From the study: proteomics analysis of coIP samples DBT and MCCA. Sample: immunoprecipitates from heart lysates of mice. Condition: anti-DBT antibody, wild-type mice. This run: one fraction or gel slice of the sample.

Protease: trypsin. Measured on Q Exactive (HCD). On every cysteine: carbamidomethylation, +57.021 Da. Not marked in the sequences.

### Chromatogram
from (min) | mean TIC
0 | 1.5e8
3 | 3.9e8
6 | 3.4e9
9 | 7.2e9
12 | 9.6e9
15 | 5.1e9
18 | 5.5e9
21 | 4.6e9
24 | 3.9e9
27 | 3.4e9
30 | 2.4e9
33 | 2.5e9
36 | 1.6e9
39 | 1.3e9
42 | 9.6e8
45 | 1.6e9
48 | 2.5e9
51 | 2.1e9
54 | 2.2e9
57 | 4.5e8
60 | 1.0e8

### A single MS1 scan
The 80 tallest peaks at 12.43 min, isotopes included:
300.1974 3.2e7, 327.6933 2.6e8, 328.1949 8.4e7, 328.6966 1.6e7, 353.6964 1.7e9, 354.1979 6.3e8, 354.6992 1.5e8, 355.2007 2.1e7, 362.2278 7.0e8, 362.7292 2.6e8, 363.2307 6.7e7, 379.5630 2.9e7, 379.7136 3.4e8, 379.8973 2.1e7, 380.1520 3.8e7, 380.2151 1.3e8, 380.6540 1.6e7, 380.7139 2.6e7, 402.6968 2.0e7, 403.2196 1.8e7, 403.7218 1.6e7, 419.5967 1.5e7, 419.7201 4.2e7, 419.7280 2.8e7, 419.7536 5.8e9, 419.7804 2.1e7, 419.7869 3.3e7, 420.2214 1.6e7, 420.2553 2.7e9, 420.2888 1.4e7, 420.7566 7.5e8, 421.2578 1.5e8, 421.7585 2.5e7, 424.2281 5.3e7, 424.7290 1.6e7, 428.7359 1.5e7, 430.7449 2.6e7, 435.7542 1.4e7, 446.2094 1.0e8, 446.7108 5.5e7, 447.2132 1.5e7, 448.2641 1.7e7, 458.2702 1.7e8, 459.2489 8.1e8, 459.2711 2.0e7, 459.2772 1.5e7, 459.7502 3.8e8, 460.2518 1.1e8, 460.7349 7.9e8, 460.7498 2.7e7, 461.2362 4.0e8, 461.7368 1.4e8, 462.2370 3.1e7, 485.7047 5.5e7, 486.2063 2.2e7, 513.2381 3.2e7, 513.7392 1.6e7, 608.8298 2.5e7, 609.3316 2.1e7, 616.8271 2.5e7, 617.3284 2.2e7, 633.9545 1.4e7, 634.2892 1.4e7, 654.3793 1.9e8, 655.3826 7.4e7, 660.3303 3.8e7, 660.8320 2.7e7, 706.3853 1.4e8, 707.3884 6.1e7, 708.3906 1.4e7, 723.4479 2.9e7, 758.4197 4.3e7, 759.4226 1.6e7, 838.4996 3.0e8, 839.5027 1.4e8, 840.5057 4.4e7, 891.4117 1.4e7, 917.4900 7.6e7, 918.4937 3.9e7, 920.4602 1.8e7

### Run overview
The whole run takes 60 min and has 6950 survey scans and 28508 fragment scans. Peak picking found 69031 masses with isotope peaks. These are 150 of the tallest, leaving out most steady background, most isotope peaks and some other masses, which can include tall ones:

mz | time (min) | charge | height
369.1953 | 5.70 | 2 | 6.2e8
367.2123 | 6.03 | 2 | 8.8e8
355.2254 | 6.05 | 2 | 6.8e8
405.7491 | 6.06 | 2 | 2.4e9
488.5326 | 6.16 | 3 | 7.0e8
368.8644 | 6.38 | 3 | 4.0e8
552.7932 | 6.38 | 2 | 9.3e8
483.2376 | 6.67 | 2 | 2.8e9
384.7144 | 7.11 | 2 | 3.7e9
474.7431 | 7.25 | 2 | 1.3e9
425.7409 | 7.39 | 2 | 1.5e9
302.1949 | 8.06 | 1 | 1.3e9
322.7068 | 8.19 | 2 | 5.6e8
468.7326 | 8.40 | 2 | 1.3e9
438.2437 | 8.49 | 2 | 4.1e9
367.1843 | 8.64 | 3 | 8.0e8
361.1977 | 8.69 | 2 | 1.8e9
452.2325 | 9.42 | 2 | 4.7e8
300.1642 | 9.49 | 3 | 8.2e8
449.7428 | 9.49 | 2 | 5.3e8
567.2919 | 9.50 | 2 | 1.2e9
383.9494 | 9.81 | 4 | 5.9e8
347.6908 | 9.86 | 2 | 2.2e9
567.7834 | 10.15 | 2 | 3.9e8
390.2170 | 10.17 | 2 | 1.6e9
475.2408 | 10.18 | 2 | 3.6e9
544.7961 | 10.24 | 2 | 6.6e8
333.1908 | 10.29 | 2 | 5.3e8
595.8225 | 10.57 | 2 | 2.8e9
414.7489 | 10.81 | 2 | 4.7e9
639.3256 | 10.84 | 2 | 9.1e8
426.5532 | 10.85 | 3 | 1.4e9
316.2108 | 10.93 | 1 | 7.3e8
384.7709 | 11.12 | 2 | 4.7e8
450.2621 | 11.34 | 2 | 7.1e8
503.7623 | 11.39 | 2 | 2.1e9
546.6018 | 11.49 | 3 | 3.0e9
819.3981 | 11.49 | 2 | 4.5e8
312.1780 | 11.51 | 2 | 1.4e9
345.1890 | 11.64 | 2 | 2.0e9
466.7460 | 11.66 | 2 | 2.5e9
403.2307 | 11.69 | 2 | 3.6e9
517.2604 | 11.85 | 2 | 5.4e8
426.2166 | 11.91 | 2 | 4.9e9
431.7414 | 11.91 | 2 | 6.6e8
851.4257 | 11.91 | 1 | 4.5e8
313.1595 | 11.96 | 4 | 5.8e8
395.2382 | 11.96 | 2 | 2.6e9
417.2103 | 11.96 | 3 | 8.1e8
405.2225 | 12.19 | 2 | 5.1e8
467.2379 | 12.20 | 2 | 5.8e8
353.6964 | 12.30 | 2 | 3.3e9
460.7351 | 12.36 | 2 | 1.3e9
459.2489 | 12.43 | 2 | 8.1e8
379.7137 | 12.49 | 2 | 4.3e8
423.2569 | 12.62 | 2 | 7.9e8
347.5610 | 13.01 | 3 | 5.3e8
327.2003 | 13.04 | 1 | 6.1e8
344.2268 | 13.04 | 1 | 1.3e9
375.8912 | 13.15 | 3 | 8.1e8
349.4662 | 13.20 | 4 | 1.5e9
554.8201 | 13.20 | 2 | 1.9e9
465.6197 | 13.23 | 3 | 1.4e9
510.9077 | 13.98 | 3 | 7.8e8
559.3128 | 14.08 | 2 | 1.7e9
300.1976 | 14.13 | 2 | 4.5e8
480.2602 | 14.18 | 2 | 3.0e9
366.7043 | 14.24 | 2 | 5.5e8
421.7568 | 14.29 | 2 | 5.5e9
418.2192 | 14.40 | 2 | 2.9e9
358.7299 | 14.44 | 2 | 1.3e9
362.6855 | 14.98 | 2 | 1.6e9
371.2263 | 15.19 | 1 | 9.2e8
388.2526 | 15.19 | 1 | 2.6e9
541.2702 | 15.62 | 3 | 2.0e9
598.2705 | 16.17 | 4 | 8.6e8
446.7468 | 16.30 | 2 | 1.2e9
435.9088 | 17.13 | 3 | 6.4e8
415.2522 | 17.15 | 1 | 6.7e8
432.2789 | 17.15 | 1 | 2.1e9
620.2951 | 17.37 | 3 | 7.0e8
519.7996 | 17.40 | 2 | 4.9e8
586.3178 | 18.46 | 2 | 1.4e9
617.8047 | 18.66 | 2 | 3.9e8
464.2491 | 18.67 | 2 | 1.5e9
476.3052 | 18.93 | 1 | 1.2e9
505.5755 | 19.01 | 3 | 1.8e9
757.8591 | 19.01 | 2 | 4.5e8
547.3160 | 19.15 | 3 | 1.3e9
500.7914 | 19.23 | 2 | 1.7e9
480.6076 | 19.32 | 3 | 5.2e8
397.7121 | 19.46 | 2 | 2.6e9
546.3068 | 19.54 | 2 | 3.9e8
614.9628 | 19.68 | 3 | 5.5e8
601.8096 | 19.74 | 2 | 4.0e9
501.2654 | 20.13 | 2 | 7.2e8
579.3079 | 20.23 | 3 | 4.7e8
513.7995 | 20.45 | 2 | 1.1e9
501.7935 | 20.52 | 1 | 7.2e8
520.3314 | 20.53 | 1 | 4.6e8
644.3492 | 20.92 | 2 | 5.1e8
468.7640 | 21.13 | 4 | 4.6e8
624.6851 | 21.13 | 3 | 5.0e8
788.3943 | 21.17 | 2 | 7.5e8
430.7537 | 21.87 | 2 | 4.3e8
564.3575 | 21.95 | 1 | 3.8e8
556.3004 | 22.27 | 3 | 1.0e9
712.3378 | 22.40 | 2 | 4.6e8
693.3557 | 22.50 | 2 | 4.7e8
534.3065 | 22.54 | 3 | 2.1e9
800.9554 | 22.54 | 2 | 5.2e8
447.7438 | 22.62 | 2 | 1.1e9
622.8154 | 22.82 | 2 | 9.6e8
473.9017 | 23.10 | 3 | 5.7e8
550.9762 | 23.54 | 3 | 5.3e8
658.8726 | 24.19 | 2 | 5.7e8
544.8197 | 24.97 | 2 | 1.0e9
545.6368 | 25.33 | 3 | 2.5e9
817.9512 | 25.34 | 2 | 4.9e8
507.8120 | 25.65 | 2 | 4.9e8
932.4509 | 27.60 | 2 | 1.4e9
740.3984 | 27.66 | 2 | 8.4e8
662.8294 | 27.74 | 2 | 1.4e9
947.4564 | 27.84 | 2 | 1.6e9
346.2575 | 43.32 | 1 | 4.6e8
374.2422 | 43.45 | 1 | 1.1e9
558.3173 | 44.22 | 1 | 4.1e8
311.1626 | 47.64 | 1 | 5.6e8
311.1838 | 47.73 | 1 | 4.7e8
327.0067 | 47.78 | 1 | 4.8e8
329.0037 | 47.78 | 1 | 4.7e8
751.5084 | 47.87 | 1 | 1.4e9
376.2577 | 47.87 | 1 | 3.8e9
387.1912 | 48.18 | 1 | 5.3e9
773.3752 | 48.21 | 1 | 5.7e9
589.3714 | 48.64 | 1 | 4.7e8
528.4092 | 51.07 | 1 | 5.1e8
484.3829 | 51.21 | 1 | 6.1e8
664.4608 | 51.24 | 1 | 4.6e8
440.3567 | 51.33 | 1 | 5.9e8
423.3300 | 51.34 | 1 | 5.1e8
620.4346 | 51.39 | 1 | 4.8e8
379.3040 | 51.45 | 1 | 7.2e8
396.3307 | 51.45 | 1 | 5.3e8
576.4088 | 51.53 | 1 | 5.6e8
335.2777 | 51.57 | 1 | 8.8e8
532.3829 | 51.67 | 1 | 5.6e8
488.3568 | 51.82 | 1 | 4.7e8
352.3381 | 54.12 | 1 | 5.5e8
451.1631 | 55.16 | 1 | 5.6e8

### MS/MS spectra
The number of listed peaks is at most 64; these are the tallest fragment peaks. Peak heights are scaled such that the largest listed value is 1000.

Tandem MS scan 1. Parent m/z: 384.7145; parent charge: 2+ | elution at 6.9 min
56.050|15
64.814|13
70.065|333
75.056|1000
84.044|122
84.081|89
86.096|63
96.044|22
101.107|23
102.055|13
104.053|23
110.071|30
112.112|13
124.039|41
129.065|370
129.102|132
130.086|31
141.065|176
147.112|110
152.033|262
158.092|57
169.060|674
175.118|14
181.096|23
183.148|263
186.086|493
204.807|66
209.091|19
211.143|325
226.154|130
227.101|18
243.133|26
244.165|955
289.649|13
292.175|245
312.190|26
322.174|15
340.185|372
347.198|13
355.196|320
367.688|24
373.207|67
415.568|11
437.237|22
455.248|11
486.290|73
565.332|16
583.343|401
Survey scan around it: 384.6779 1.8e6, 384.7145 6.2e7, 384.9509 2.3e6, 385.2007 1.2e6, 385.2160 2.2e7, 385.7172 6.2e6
ID: GQPLEPK [confident]
Peak annotations: imm P (70.065); imm E-18 (84.044); imm K-17 (84.081); imm L/I (86.096); imm K (101.107); imm E (102.055); y1-18 (129.102); y1-17 (130.086); y1 (147.112); a2 (158.092); b2-17 (169.060); int(PL-28) (183.148); b2 (186.086); int(EP-18) (209.091); int(PL) (211.143); y2-18 (226.154); int(EP) (227.101); int(LE) (243.133); y2 (244.165); y5(2+) (292.175); int(PLE-18) (322.174); int(PLE) (340.185); y6-18(2+) (347.198); y3-18 (355.196); y3 (373.207); int(PLEP) (437.237); y4 (486.290); y5-18 (565.332); y5 (583.343)

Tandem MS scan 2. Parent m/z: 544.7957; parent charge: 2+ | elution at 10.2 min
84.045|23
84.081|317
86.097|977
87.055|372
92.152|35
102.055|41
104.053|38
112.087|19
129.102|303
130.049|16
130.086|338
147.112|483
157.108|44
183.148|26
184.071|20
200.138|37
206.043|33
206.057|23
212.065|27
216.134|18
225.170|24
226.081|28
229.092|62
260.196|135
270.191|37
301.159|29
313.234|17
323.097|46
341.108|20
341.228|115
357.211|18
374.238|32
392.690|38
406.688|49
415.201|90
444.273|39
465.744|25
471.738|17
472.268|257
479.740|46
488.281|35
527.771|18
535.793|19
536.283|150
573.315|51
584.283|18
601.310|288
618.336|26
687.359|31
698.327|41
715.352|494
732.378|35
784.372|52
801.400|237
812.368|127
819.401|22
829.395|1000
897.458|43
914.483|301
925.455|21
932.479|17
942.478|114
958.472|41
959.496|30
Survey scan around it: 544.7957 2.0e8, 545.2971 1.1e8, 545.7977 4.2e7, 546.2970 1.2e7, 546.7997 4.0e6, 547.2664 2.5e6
ID: RLAMENNIK [confident]
Protein: Lipoamide acyltransferase component of branched-chain alpha-keto acid dehydrogenase complex, mitochondrial (Dbt, P53395)
Peak annotations: imm E-18 (84.045); imm K-17 (84.081); imm L/I (86.097); imm N (87.055); imm E (102.055); imm M (104.053); imm R-17 (112.087); y1-18 (129.102); y1-17 (130.086); y1 (147.112); int(NN) (229.092); y2 (260.196); b2 (270.191); b5(2+) (301.159); a3 (313.234); b3 (341.228); y3-17 (357.211); y3 (374.238); b7-17(2+) (406.688); b7(2+) (415.201); a4 (444.273); b8(2+) (471.738); b4 (472.268); y4 (488.281); precursor-18(2+) (535.793); precursor-17(2+) (536.283); a5 (573.315); b5-17 (584.283); b5 (601.310); a6 (687.359); b6-17 (698.327); b6 (715.352); a7 (801.400); b7-17 (812.368); y7 (819.401); b7 (829.395); a8 (914.483); b8-17 (925.455); y8 (932.479); b8 (942.478)

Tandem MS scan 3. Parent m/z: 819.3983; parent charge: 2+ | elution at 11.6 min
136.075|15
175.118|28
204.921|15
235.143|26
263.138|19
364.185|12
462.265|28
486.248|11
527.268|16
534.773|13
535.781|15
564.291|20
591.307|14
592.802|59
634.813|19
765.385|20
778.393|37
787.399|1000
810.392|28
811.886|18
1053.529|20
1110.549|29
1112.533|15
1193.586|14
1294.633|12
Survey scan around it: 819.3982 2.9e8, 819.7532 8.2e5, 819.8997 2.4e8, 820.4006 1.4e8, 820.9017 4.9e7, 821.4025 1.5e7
ID: VYTM(ox)GPPREELSSR [confident]
Peak annotations: imm Y (136.075); y1 (175.118); a2 (235.143); b2 (263.138); b3 (364.185); y4 (462.265); y9-17(2+) (527.268); y9(2+) (535.781); y10(2+) (564.291); y5 (591.307); precursor-64(2+) (787.399); precursor-18(2+) (810.392); y9-17 (1053.529); y10-17 (1110.549); b10-64 (1112.533)

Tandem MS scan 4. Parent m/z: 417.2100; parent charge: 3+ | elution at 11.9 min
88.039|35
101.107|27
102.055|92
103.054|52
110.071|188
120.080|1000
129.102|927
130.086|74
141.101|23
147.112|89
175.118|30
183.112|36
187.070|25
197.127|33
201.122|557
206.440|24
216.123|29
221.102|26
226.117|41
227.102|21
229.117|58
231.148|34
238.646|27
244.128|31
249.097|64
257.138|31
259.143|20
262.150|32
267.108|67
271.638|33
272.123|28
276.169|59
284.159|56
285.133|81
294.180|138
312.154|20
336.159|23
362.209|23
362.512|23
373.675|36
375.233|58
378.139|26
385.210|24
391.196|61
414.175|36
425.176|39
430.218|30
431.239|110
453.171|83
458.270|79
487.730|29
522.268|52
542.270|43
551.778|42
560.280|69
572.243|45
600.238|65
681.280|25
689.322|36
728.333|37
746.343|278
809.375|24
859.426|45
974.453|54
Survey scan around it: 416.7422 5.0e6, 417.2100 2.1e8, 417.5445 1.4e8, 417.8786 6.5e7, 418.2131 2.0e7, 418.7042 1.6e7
ID: FKDLGEEHFK [confident]
Protein: Albumin (ALB, P02769, Bos taurus), a common contaminant
Peak annotations: imm D (88.039); imm K (101.107); imm E (102.055); imm H (110.071); imm F (120.080); y1-18 (129.102); y1-17 (130.086); y1 (147.112); int(GE) (187.070); int(DL-28) (201.122); y3(2+) (216.123); int(DL) (229.117); b4-17(2+) (244.128); int(EH-18) (249.097); int(HF-28) (257.138); b2-17 (259.143); int(EH) (267.108); y4-18(2+) (271.638); b2 (276.169); int(HF) (285.133); y2 (294.180); y5-18(2+) (336.159); y6(2+) (373.675); b3 (391.196); int(EHF) (414.175); y7(2+) (430.218); y3 (431.239); int(GEEH) (453.171); y8(2+) (487.730); y4-18 (542.270); y9(2+) (551.778); y4 (560.280); y5 (689.322); y6-18 (728.333); y6 (746.343); y7 (859.426); y8 (974.453)

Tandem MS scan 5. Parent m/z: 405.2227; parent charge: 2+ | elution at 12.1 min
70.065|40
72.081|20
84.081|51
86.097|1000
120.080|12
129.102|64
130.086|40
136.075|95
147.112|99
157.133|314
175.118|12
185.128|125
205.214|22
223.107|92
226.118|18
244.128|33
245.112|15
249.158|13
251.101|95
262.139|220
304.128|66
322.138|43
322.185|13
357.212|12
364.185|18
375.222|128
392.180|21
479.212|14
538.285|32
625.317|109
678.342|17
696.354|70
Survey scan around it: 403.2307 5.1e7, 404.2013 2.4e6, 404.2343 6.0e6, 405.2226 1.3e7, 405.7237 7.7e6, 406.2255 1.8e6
ID: LASYLDK [confident]
Protein: Keratin, type I cytoskeletal 10 (KRT10, P13645, Homo sapiens) (or a close relative), a common contaminant
Peak annotations: imm K-17 (84.081); imm L/I (86.097); y1-18 (129.102); y1-17 (130.086); imm Y (136.075); y1 (147.112); a2 (157.133); b2 (185.128); int(SY-28) (223.107); y2-18 (244.128); y2-17 (245.112); int(SY) (251.101); y2 (262.139); int(ASY-18) (304.128); int(ASY) (322.138); y3-18 (357.212); int(SYL) (364.185); y3 (375.222); int(YLD) (392.180); int(SYLD) (479.212); y4 (538.285); y5 (625.317); y6-18 (678.342); y6 (696.354)

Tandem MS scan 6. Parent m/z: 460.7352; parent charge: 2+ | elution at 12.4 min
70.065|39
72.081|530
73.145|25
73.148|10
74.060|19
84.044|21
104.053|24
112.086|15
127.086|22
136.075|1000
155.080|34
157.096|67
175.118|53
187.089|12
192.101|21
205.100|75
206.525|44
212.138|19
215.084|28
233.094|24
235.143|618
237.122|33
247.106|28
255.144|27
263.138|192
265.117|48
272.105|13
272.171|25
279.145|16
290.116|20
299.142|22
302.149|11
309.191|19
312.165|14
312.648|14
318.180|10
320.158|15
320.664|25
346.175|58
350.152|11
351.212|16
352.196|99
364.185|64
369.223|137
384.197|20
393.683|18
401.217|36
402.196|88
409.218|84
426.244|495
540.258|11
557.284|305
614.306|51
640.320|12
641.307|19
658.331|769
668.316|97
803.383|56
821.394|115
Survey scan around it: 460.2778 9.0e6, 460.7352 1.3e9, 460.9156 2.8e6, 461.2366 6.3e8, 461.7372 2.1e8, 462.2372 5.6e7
Relative to scan 3, this peptide measures about 717.33 Da lighter. The peaks in common include that scan's b2, b3 and y1.
ID: VYTMGPPR [confident]
Peak annotations: imm P (70.065); imm V (72.081); imm T (74.060); imm M (104.053); imm R-17 (112.086); int(GP-28) (127.086); imm Y (136.075); int(GP) (155.080); y1 (175.118); int(TM-28) (205.100); int(TM-18) (215.084); int(TM) (233.094); a2 (235.143); int(YT-28) (237.122); int(YT-18) (247.106); y2-17 (255.144); b2 (263.138); int(YT) (265.117); int(TMG-18) (272.105); y2 (272.171); y5(2+) (279.145); int(TMG) (290.116); y6-18(2+) (320.664); b3-18 (346.175); y3-18 (351.212); y3-17 (352.196); b3 (364.185); y3 (369.223); y7-18(2+) (402.196); y4-17 (409.218); y4 (426.244); y5-17 (540.258); y5 (557.284); y6-18 (640.320); y6-17 (641.307); y6 (658.331); y7-18 (803.383); y7 (821.394)

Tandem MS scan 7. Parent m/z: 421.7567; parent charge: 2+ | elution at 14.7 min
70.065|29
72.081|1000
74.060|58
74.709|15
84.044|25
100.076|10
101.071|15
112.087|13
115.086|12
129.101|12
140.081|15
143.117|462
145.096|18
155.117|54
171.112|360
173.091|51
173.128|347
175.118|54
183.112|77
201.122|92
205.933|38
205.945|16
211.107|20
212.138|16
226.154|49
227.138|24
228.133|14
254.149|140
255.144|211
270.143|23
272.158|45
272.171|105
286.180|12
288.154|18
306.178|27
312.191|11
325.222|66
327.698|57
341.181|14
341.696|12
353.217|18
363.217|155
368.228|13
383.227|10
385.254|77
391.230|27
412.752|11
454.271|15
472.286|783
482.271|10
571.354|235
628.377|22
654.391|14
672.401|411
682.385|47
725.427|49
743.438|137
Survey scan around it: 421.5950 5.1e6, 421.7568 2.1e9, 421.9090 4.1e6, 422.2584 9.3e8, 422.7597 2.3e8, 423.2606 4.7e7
ID: VATVSLPR [confident]
Protein: Trypsin (P00761, Sus scrofa), a common contaminant
Peak annotations: imm P (70.065); imm V (72.081); imm T (74.060); imm R-17 (112.087); a2 (143.117); int(AT-28) (145.096); b2 (171.112); int(AT) (173.091); int(TV-28) (173.128); y1 (175.118); int(TV-18) (183.112); int(TV) (201.122); y4-17(2+) (228.133); b3-18 (254.149); y2-17 (255.144); int(TVS-18) (270.143); b3 (272.158); y2 (272.171); y5(2+) (286.180); int(TVS) (288.154); y6-18(2+) (327.698); b4-18 (353.217); y7-18(2+) (363.217); y3-17 (368.228); y3 (385.254); precursor-18(2+) (412.752); y4-18 (454.271); y4 (472.286); y6-18 (654.391); y6 (672.401); y7-18 (725.427); y7 (743.438)

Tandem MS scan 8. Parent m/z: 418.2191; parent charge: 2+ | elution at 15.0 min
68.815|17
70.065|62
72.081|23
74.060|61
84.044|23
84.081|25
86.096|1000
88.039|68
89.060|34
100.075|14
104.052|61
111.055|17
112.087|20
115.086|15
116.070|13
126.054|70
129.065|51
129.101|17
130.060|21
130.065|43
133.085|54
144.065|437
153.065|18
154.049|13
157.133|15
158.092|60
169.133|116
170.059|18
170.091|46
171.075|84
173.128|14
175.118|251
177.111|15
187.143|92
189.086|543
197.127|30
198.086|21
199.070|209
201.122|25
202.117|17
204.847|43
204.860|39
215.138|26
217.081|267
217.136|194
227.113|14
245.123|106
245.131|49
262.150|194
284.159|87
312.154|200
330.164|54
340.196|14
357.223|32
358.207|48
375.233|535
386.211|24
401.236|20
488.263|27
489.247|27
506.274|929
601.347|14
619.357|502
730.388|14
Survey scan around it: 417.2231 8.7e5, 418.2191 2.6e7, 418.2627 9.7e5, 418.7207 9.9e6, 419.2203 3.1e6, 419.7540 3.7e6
ID: DTLMISR [confident]
Peak annotations: imm T (74.060); imm L/I (86.096); a1 (88.039); imm M (104.052); imm R-17 (112.087); y1-17 (158.092); int(IS-28) (173.128); y1 (175.118); int(TL-28) (187.143); a2 (189.086); int(TL-18) (197.127); b2-18 (199.070); int(IS) (201.122); int(TL) (215.138); b2 (217.081); int(LM-28) (217.136); y2-17 (245.123); int(LM) (245.131); y2 (262.150); b3-18 (312.154); b3 (330.164); y3-18 (357.223); y3-17 (358.207); y3 (375.233); y4-18 (488.263); y4-17 (489.247); y4 (506.274); y5-18 (601.347); y5 (619.357)

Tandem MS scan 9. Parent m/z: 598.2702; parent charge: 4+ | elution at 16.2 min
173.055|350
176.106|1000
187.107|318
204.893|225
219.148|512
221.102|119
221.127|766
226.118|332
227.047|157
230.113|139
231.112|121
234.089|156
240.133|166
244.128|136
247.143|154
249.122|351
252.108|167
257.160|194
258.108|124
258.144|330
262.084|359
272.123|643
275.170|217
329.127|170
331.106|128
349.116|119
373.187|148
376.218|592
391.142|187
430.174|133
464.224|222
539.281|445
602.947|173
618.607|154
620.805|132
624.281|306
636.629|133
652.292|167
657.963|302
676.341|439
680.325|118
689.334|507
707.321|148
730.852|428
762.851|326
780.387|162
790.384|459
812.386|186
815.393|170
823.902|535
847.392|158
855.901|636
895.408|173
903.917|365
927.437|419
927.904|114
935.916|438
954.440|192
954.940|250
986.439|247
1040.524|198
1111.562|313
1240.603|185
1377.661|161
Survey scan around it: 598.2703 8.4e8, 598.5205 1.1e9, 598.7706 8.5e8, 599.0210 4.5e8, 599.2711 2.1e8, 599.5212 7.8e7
ID: GDVFTCSVM(ox)HEALHNHYTQK [confident]
Peak annotations: b2 (173.055); int(SV) (187.107); int(VF-28) (219.148); int(FT-28) (221.127); y5(3+) (226.118); int(TQ) (230.113); int(FT-18) (231.112); int(TC-28) (234.089); a3 (244.128); int(VF) (247.143); int(FT) (249.122); int(HN) (252.108); y2-18 (257.160); y2-17 (258.144); int(TC) (262.084); b3 (272.123); y2 (275.170); int(TCS-18) (331.106); int(TCS) (349.116); y3 (376.218); y7(2+) (464.224); y4 (539.281); y10(2+) (620.805); y15(3+) (624.281); y16(3+) (657.963); y5 (676.341); y11-18(2+) (680.325); y11(2+) (689.334); y12-64(2+) (730.852); y12(2+) (762.851); y13-64(2+) (780.387); y6 (790.384); y13(2+) (812.386); y14-64(2+) (823.902); y14-17(2+) (847.392); y14(2+) (855.901); y15-64(2+) (903.917); y7 (927.437); y15(2+) (935.916); y16-64(2+) (954.440); y16-64(2+) iso1 (954.940); y16(2+) (986.439); y8 (1040.524); y9 (1111.562); y10 (1240.603); y11 (1377.661)

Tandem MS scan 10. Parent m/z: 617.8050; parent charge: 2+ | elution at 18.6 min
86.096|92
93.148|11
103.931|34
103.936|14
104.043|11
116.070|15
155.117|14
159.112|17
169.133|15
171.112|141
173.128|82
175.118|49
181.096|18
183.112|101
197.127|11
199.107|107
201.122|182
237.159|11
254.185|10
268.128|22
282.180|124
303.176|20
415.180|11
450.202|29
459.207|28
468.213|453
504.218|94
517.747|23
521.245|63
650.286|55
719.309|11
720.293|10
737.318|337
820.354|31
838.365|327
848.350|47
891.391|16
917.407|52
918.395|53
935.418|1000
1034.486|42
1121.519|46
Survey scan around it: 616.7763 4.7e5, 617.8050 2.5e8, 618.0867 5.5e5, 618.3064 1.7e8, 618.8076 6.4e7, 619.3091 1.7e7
ID: LSVPTSEW(diox)QR [probable]
Peak annotations: imm L/I (86.096); int(VP-28) (169.133); int(PT-28) (171.112); a2 (173.128); y1 (175.118); int(PT-18) (181.096); b2-18 (183.112); int(VP) (197.127); int(PT) (199.107); b2 (201.122); b3-18 (282.180); y2 (303.176); int(PTSE) (415.180); y7-18(2+) (459.207); y7(2+) (468.213); y3-17 (504.218); y8(2+) (517.747); y3 (521.245); y4 (650.286); y5-18 (719.309); y5-17 (720.293); y5 (737.318); y6-18 (820.354); y6 (838.365); y7-18 (917.407); y7-17 (918.395); y7 (935.418); y8 (1034.486); y9 (1121.519)

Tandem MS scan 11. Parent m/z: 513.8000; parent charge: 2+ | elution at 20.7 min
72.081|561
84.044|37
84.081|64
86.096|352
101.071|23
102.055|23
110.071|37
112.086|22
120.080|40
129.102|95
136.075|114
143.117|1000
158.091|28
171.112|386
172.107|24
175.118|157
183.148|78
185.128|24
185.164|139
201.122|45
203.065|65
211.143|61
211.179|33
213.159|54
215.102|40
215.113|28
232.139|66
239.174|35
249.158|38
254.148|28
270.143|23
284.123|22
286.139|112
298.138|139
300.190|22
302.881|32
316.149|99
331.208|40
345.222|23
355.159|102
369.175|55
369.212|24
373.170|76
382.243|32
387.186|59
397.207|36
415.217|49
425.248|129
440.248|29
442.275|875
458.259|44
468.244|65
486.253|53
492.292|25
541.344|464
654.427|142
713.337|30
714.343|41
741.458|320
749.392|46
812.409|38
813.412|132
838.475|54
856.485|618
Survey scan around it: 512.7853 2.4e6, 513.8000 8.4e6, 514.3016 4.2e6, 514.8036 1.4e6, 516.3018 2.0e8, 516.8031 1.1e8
ID: AVDSLVPIGR [confident]
Protein: ATP synthase F(1) complex subunit alpha, mitochondrial (Atp5f1a, Q03265)
Peak annotations: imm V (72.081); imm L/I (86.096); imm R-17 (112.086); a2 (143.117); y1-17 (158.091); b2 (171.112); y1 (175.118); int(PI-28) (183.148); int(LV-28) (185.164); int(SL) (201.122); int(DS) (203.065); int(PI) (211.143); int(LV) (213.159); int(VD) (215.102); y2-17 (215.113); y2 (232.139); b3 (286.139); int(DSL-18) (298.138); int(SLV) (300.190); int(DSL) (316.149); y3 (345.222); b4-18 (355.159); b4 (373.170); int(VDSL) (415.217); y4-17 (425.248); y4 (442.275); a5 (458.259); b5-18 (468.244); b5 (486.253); y5 (541.344); y6 (654.427); y7 (741.458); y8-18 (838.475); y8 (856.485)

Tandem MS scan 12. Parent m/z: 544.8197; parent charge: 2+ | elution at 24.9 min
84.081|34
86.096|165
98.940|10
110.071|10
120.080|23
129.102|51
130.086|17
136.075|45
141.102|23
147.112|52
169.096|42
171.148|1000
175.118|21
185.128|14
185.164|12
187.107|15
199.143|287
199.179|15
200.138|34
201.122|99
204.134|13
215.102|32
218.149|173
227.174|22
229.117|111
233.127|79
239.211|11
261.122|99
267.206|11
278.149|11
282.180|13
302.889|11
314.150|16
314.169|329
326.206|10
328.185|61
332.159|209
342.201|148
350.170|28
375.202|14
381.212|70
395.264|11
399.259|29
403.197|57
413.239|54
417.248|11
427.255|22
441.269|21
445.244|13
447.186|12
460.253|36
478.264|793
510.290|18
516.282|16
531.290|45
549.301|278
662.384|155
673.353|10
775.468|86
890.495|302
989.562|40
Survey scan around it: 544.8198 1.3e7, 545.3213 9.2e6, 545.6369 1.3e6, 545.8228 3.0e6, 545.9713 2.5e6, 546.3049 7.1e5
ID: VVDLLAPYAK [confident]
Protein: ATP synthase F(1) complex catalytic subunit beta, mitochondrial (Atp5f1b, P56480)
Peak annotations: imm K-17 (84.081); imm L/I (86.096); y1-18 (129.102); y1-17 (130.086); imm Y (136.075); int(AP-28) (141.102); y1 (147.112); int(AP) (169.096); a2 (171.148); int(LA) (185.128); int(VD-28) (187.107); b2 (199.143); int(LL-28) (199.179); y2-18 (200.138); y2-17 (201.122); int(VD) (215.102); y2 (218.149); int(LL) (227.174); int(DL) (229.117); int(PY-28) (233.127); int(PY) (261.122); int(LAP) (282.180); b3 (314.169); int(VDL) (328.185); int(APY) (332.159); int(DLL) (342.201); y3 (381.212); int(LLAP) (395.264); a4 (399.259); int(APYA) (403.197); int(DLLA) (413.239); b4 (427.255); int(VDLL) (441.269); int(LAPY) (445.244); y4-18 (460.253); y4 (478.264); y5 (549.301); y6 (662.384); y7 (775.468); y8 (890.495); y9 (989.562)

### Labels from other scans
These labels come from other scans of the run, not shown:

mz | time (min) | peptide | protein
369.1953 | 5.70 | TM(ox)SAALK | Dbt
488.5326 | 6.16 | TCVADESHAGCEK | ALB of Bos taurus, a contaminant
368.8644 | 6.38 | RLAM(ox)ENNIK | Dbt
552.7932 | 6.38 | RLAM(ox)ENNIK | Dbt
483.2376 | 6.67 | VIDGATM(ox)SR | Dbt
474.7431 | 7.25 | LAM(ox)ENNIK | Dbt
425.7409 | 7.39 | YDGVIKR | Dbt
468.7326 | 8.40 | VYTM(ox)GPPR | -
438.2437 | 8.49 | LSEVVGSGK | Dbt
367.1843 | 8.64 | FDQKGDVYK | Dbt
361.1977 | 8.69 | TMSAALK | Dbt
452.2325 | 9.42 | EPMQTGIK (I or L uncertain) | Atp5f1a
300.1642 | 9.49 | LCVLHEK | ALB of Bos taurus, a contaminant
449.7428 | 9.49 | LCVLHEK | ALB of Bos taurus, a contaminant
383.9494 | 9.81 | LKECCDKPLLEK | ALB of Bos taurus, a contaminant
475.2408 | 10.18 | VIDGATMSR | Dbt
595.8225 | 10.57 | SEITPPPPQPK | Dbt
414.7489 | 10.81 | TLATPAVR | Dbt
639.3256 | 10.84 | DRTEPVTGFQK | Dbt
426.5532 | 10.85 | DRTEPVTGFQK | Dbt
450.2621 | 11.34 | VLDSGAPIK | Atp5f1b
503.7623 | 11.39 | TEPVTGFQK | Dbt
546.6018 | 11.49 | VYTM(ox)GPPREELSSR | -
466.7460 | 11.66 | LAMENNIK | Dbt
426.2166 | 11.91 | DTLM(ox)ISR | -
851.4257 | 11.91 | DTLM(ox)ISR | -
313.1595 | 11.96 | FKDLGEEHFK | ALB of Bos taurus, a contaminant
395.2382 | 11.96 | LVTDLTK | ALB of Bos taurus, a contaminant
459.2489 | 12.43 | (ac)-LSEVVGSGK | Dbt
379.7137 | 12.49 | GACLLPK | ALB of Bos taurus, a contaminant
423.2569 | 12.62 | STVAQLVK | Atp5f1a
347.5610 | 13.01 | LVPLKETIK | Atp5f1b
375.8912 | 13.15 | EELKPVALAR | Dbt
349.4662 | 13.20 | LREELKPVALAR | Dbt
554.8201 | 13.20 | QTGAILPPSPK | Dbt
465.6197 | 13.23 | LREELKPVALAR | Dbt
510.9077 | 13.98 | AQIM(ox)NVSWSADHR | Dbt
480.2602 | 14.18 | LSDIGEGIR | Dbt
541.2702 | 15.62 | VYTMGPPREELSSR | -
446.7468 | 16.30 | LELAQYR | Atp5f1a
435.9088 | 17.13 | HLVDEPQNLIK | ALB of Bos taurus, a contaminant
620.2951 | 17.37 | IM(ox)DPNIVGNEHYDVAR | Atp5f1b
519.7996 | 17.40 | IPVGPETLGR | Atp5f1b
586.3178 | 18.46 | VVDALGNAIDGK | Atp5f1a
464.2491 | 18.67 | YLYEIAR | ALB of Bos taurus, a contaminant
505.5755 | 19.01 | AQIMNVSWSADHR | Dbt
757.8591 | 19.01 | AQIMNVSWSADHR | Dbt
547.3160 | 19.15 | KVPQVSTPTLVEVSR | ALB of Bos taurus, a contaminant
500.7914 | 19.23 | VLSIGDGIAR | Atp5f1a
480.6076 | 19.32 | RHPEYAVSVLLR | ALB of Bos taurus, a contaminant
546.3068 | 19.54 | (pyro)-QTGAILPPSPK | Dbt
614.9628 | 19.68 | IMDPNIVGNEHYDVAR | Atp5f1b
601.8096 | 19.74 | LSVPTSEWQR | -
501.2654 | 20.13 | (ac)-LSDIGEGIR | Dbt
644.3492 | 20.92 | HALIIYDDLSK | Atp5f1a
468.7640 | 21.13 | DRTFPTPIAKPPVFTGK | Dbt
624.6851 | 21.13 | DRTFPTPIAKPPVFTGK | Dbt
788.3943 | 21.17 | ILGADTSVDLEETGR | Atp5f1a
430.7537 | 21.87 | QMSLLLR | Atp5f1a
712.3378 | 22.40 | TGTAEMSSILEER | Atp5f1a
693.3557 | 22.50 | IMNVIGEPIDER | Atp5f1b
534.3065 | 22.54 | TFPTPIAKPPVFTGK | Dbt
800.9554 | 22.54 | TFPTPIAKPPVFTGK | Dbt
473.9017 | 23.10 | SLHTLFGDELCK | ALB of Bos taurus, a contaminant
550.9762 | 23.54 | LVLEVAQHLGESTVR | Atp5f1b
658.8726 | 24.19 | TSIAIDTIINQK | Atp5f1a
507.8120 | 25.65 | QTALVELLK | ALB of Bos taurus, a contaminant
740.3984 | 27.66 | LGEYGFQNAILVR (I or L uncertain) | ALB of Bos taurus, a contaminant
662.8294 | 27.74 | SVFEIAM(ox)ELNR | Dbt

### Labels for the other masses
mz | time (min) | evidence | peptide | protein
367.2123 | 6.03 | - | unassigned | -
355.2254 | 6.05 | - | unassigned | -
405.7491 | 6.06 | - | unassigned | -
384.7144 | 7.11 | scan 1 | GQPLEPK | -
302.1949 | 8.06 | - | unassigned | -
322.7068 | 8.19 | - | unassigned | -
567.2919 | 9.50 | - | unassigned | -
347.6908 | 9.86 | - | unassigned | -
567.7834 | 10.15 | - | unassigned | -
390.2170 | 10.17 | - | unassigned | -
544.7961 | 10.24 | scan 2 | RLAMENNIK | Dbt
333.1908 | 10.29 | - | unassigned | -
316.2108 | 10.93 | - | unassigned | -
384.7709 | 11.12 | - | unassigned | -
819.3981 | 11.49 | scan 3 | VYTM(ox)GPPREELSSR | -
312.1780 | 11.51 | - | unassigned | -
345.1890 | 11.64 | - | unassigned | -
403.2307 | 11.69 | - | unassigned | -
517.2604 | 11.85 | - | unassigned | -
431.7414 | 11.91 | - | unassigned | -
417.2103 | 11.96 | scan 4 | FKDLGEEHFK | ALB of Bos taurus, a contaminant
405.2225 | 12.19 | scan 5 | LASYLDK | KRT10 of Homo sapiens (or a close relative), a contaminant
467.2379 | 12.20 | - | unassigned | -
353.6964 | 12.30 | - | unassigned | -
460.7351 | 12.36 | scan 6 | VYTMGPPR | -
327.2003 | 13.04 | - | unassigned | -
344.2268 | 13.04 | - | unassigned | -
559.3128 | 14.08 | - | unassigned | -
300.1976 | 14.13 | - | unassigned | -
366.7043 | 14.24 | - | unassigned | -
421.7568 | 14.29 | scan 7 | VATVSLPR | Trypsin (P00761) of Sus scrofa, a contaminant
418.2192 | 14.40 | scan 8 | DTLMISR | -
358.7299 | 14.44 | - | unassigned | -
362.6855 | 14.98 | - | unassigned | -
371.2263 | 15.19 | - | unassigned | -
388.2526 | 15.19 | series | likely a PEG-type polymer or detergent, one of a series 44.026 Da apart in neutral mass | -
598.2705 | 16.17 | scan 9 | GDVFTCSVM(ox)HEALHNHYTQK | -
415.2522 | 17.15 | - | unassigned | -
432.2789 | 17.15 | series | likely a PEG-type polymer or detergent, one of a series 44.026 Da apart in neutral mass | -
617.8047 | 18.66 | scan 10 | LSVPTSEW(diox)QR | -
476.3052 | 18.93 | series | likely a PEG-type polymer or detergent, one of a series 44.026 Da apart in neutral mass | -
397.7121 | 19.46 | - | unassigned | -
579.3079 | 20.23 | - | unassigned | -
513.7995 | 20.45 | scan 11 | AVDSLVPIGR | Atp5f1a
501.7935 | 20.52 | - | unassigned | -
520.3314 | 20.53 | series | likely a PEG-type polymer or detergent, one of a series 44.026 Da apart in neutral mass | -
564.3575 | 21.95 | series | likely a PEG-type polymer or detergent, one of a series 44.026 Da apart in neutral mass | -
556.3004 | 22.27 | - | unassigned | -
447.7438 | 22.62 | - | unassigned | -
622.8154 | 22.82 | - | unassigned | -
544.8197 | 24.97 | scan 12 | VVDLLAPYAK | Atp5f1b
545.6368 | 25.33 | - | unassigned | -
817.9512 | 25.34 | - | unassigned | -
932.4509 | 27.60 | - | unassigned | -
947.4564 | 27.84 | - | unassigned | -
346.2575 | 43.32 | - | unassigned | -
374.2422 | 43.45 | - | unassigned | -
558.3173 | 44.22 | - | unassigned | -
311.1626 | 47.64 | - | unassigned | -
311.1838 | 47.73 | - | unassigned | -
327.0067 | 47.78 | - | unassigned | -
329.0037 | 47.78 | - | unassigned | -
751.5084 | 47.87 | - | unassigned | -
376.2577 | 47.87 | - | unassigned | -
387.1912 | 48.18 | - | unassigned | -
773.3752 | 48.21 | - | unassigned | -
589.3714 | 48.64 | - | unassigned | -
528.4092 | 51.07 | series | likely a PEG-type polymer or detergent, one of a series 44.026 Da apart in neutral mass | -
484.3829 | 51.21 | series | likely a PEG-type polymer or detergent, one of a series 44.026 Da apart in neutral mass | -
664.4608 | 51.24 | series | likely a PEG-type polymer or detergent, one of a series 44.026 Da apart in neutral mass | -
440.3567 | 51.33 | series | likely a PEG-type polymer or detergent, one of a series 44.026 Da apart in neutral mass | -
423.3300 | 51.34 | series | likely a PEG-type polymer or detergent, one of a series 44.026 Da apart in neutral mass | -
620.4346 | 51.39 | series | likely a PEG-type polymer or detergent, one of a series 44.026 Da apart in neutral mass | -
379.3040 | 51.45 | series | likely a PEG-type polymer or detergent, one of a series 44.026 Da apart in neutral mass | -
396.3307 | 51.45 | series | likely a PEG-type polymer or detergent, one of a series 44.026 Da apart in neutral mass | -
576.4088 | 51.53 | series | likely a PEG-type polymer or detergent, one of a series 44.026 Da apart in neutral mass | -
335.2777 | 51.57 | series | likely a PEG-type polymer or detergent, one of a series 44.026 Da apart in neutral mass | -
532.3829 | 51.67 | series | likely a PEG-type polymer or detergent, one of a series 44.026 Da apart in neutral mass | -
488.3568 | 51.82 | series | likely a PEG-type polymer or detergent, one of a series 44.026 Da apart in neutral mass | -
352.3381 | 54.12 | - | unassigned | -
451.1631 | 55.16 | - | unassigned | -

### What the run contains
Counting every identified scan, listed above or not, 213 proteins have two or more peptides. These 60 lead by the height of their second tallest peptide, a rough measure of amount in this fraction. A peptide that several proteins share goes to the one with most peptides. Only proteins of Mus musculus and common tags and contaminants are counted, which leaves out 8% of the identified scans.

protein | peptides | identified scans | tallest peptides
Lipoamide acyltransferase component of branched-chain alpha-keto acid dehydrogenase complex, mitochondrial (Dbt, P53395) | 43 | 677 | 4.7e9 4.1e9 3.6e9
Albumin (ALB, P02769, Bos taurus), a common contaminant | 72 | 438 | 2.6e9 1.8e9 1.6e9
ATP synthase F(1) complex subunit alpha, mitochondrial (Atp5f1a, Q03265) | 53 | 291 | 1.7e9 1.4e9 1.2e9
ATP synthase F(1) complex catalytic subunit beta, mitochondrial (Atp5f1b, P56480) | 31 | 286 | 1.1e9 1.0e9 9.7e8
Keratin, type I cytoskeletal 10 (KRT10, P13645, Homo sapiens), a common contaminant | 35 | 115 | 5.1e8 3.6e8 3.4e8
Keratin, type II cytoskeletal 1 (KRT1, P04264, Homo sapiens), a common contaminant | 42 | 128 | 3.5e8 3.4e8 3.3e8
Trifunctional enzyme subunit beta, mitochondrial (Hadhb, Q99JY0) | 27 | 70 | 1.7e8 1.5e8 1.4e8
Keratin, type II cytoskeletal 2 epidermal (KRT2, P35908, Homo sapiens), a common contaminant | 35 | 64 | 1.6e8 1.3e8 1.2e8
Keratin, type I cytoskeletal 9 (KRT9, P35527, Homo sapiens), a common contaminant | 23 | 56 | 1.2e8 1.1e8 7.9e7
Trypsin (P00761, Sus scrofa), a common contaminant | 5 | 55 | 5.5e9 1.1e8 9.6e6
Elongation factor 1-alpha 2 (Eef1a2, P62631) | 16 | 32 | 1.4e8 1.0e8 9.5e7
Heterogeneous nuclear ribonucleoprotein L (Hnrnpl, Q8R081) | 22 | 62 | 1.5e8 9.7e7 8.8e7
Sarcalumenin (Srl, Q7TQ48) | 21 | 58 | 1.5e8 9.7e7 8.2e7
Very long-chain specific acyl-CoA dehydrogenase, mitochondrial (Acadvl, P50544) | 33 | 65 | 1.1e8 9.4e7 6.7e7
ADP/ATP translocase 1 (Slc25a4, P48962) | 21 | 43 | 1.8e8 9.0e7 6.5e7
TFG protein (Tfg, Q9Z1A1) | 11 | 28 | 1.7e8 8.6e7 3.7e7
Heterogeneous nuclear ribonucleoprotein K (Hnrnpk, P61979) | 22 | 54 | 8.7e7 7.2e7 6.3e7
RNA-binding protein FUS (Fus, P56959) | 13 | 28 | 7.3e7 6.0e7 3.0e7
Ribonuclease inhibitor (Rnh1, Q91VI7) | 5 | 8 | 1.5e8 5.8e7 4.8e7
Isocitrate dehydrogenase [NADP], mitochondrial (Idh2, P54071) | 20 | 30 | 5.9e7 5.1e7 4.1e7
Tubulin beta-4B chain (Tubb4b, P68372) | 19 | 44 | 4.6e7 4.5e7 3.6e7
Tubulin alpha-1A chain (Tuba1a, P68369) (or a close relative) | 16 | 31 | 6.6e7 4.3e7 3.2e7
Ig gamma-1 chain C region, membrane-bound form (Ighg1, P01869) | 10 | 21 | 6.9e7 4.2e7 2.3e7
Heterogeneous nuclear ribonucleoprotein Q (Syncrip, Q7TMK9) | 18 | 24 | 3.9e7 3.8e7 3.3e7
Desmin (Des, P31001) | 16 | 24 | 4.4e7 3.5e7 2.9e7
Heterogeneous nuclear ribonucleoprotein H (Hnrnph1, O35737) | 18 | 35 | 7.2e7 3.2e7 3.2e7
EH domain-containing protein 2 (Ehd2, Q8BH64) | 23 | 28 | 3.8e7 2.9e7 2.5e7
Succinate dehydrogenase [ubiquinone] flavoprotein subunit, mitochondrial (Sdha, Q8K2B3) | 17 | 23 | 2.9e7 2.8e7 2.1e7
Dihydrolipoyl dehydrogenase, mitochondrial (Dld, O08749) | 18 | 32 | 3.4e7 2.5e7 2.4e7
60 kDa heat shock protein, mitochondrial (Hspd1, P63038) | 22 | 25 | 4.4e7 2.5e7 2.3e7
Keratin, type II cytoskeletal 5 (KRT5, P13647, Homo sapiens), a common contaminant | 19 | 23 | 8.7e7 2.3e7 1.8e7
ATP-binding cassette sub-family E member 1 (Abce1, P61222) | 4 | 5 | 1.8e8 2.3e7 5.0e6
Annexin A7 (Anxa7, Q07076) | 16 | 20 | 3.5e7 2.1e7 2.0e7
Fibromodulin (Fmod, P50608) | 5 | 10 | 3.5e7 2.1e7 7.0e6
Tubulin alpha-4A chain (Tuba4a, P68368) | 4 | 5 | 3.0e7 2.1e7 2.9e6
KH domain-containing, RNA-binding, signal transduction-associated protein 1 (Khdrbs1, Q60749) | 7 | 8 | 2.9e7 2.0e7 5.5e6
Alpha-enolase (Eno1, P17182) | 15 | 19 | 2.2e8 1.9e7 8.7e6
Calsequestrin-2 (Casq2, O09161) | 3 | 4 | 2.1e7 1.9e7 8.6e6
Histone-arginine methyltransferase CARM1 (Carm1, Q9WVG6) | 12 | 14 | 1.9e7 1.8e7 1.6e7
Alpha-1-antiproteinase (SERPINA1, P34955, Bos taurus), a common contaminant | 7 | 7 | 2.0e7 1.8e7 3.6e6
Stress-70 protein, mitochondrial (Hspa9, P38647) | 20 | 21 | 2.4e7 1.7e7 1.6e7
Cytochrome b-c1 complex subunit 1, mitochondrial (Uqcrc1, Q9CZ13) | 10 | 15 | 6.4e7 1.7e7 1.7e7
Actin, aortic smooth muscle (Acta2, P62737) (or a close relative) | 8 | 10 | 1.9e7 1.7e7 1.1e7
Fumarate hydratase, mitochondrial (Fh, P97807) | 14 | 18 | 2.7e7 1.6e7 1.6e7
Glyceraldehyde-3-phosphate dehydrogenase (Gapdh, P16858) | 7 | 13 | 3.0e7 1.6e7 1.2e7
Ighg protein (Ighg, Q91Z05) | 6 | 9 | 1.8e7 1.5e7 9.1e6
ATP synthase F(1) complex subunit gamma, mitochondrial (Atp5f1c, Q91VR2) | 8 | 8 | 1.5e7 1.4e7 9.5e6
Elongation factor Tu, mitochondrial (Tufm, Q8BFR5) | 13 | 16 | 1.8e7 1.3e7 1.0e7
Atypical kinase COQ8A, mitochondrial (Coq8a, Q60936) | 10 | 10 | 1.7e7 1.3e7 1.1e7
Aldehyde dehydrogenase, mitochondrial (Aldh2, P47738) | 8 | 9 | 1.9e7 1.3e7 7.0e6
Albumin (ALB, P02768, Homo sapiens), a common contaminant | 7 | 9 | 1.6e7 1.3e7 7.4e6
Antithrombin-III (SERPINC1, P41361, Bos taurus), a common contaminant | 12 | 15 | 1.3e7 1.2e7 9.5e6
Heterogeneous nuclear ribonucleoprotein H2 (Hnrnph2, P70333) | 6 | 13 | 1.3e7 1.2e7 9.3e6
Solute carrier family 25 member 3 (Slc25a3, Q8VEM8) | 6 | 7 | 1.2e7 1.2e7 1.1e7
EH domain-containing protein 4 (Ehd4, Q9EQP2) | 14 | 15 | 1.0e7 1.0e7 9.7e6
3-ketoacyl-CoA thiolase, mitochondrial (Acaa2, Q8BWT1) | 11 | 14 | 1.1e7 1.0e7 9.0e6
Polypyrimidine tract-binding protein 1 (Ptbp1, P17225) | 8 | 9 | 3.7e7 1.0e7 8.0e6
Transthyretin (TTR, O46375, Bos taurus), a common contaminant | 3 | 3 | 2.7e7 1.0e7 6.9e6
Medium-chain specific acyl-CoA dehydrogenase, mitochondrial (Acadm, P45952) | 11 | 11 | 1.8e7 9.7e6 7.7e6
Dihydrolipoyllysine-residue succinyltransferase component of 2-oxoglutarate dehydrogenase complex, mitochondrial (Dlst, Q9D2G2) | 4 | 4 | 9.7e6 9.7e6 4.8e6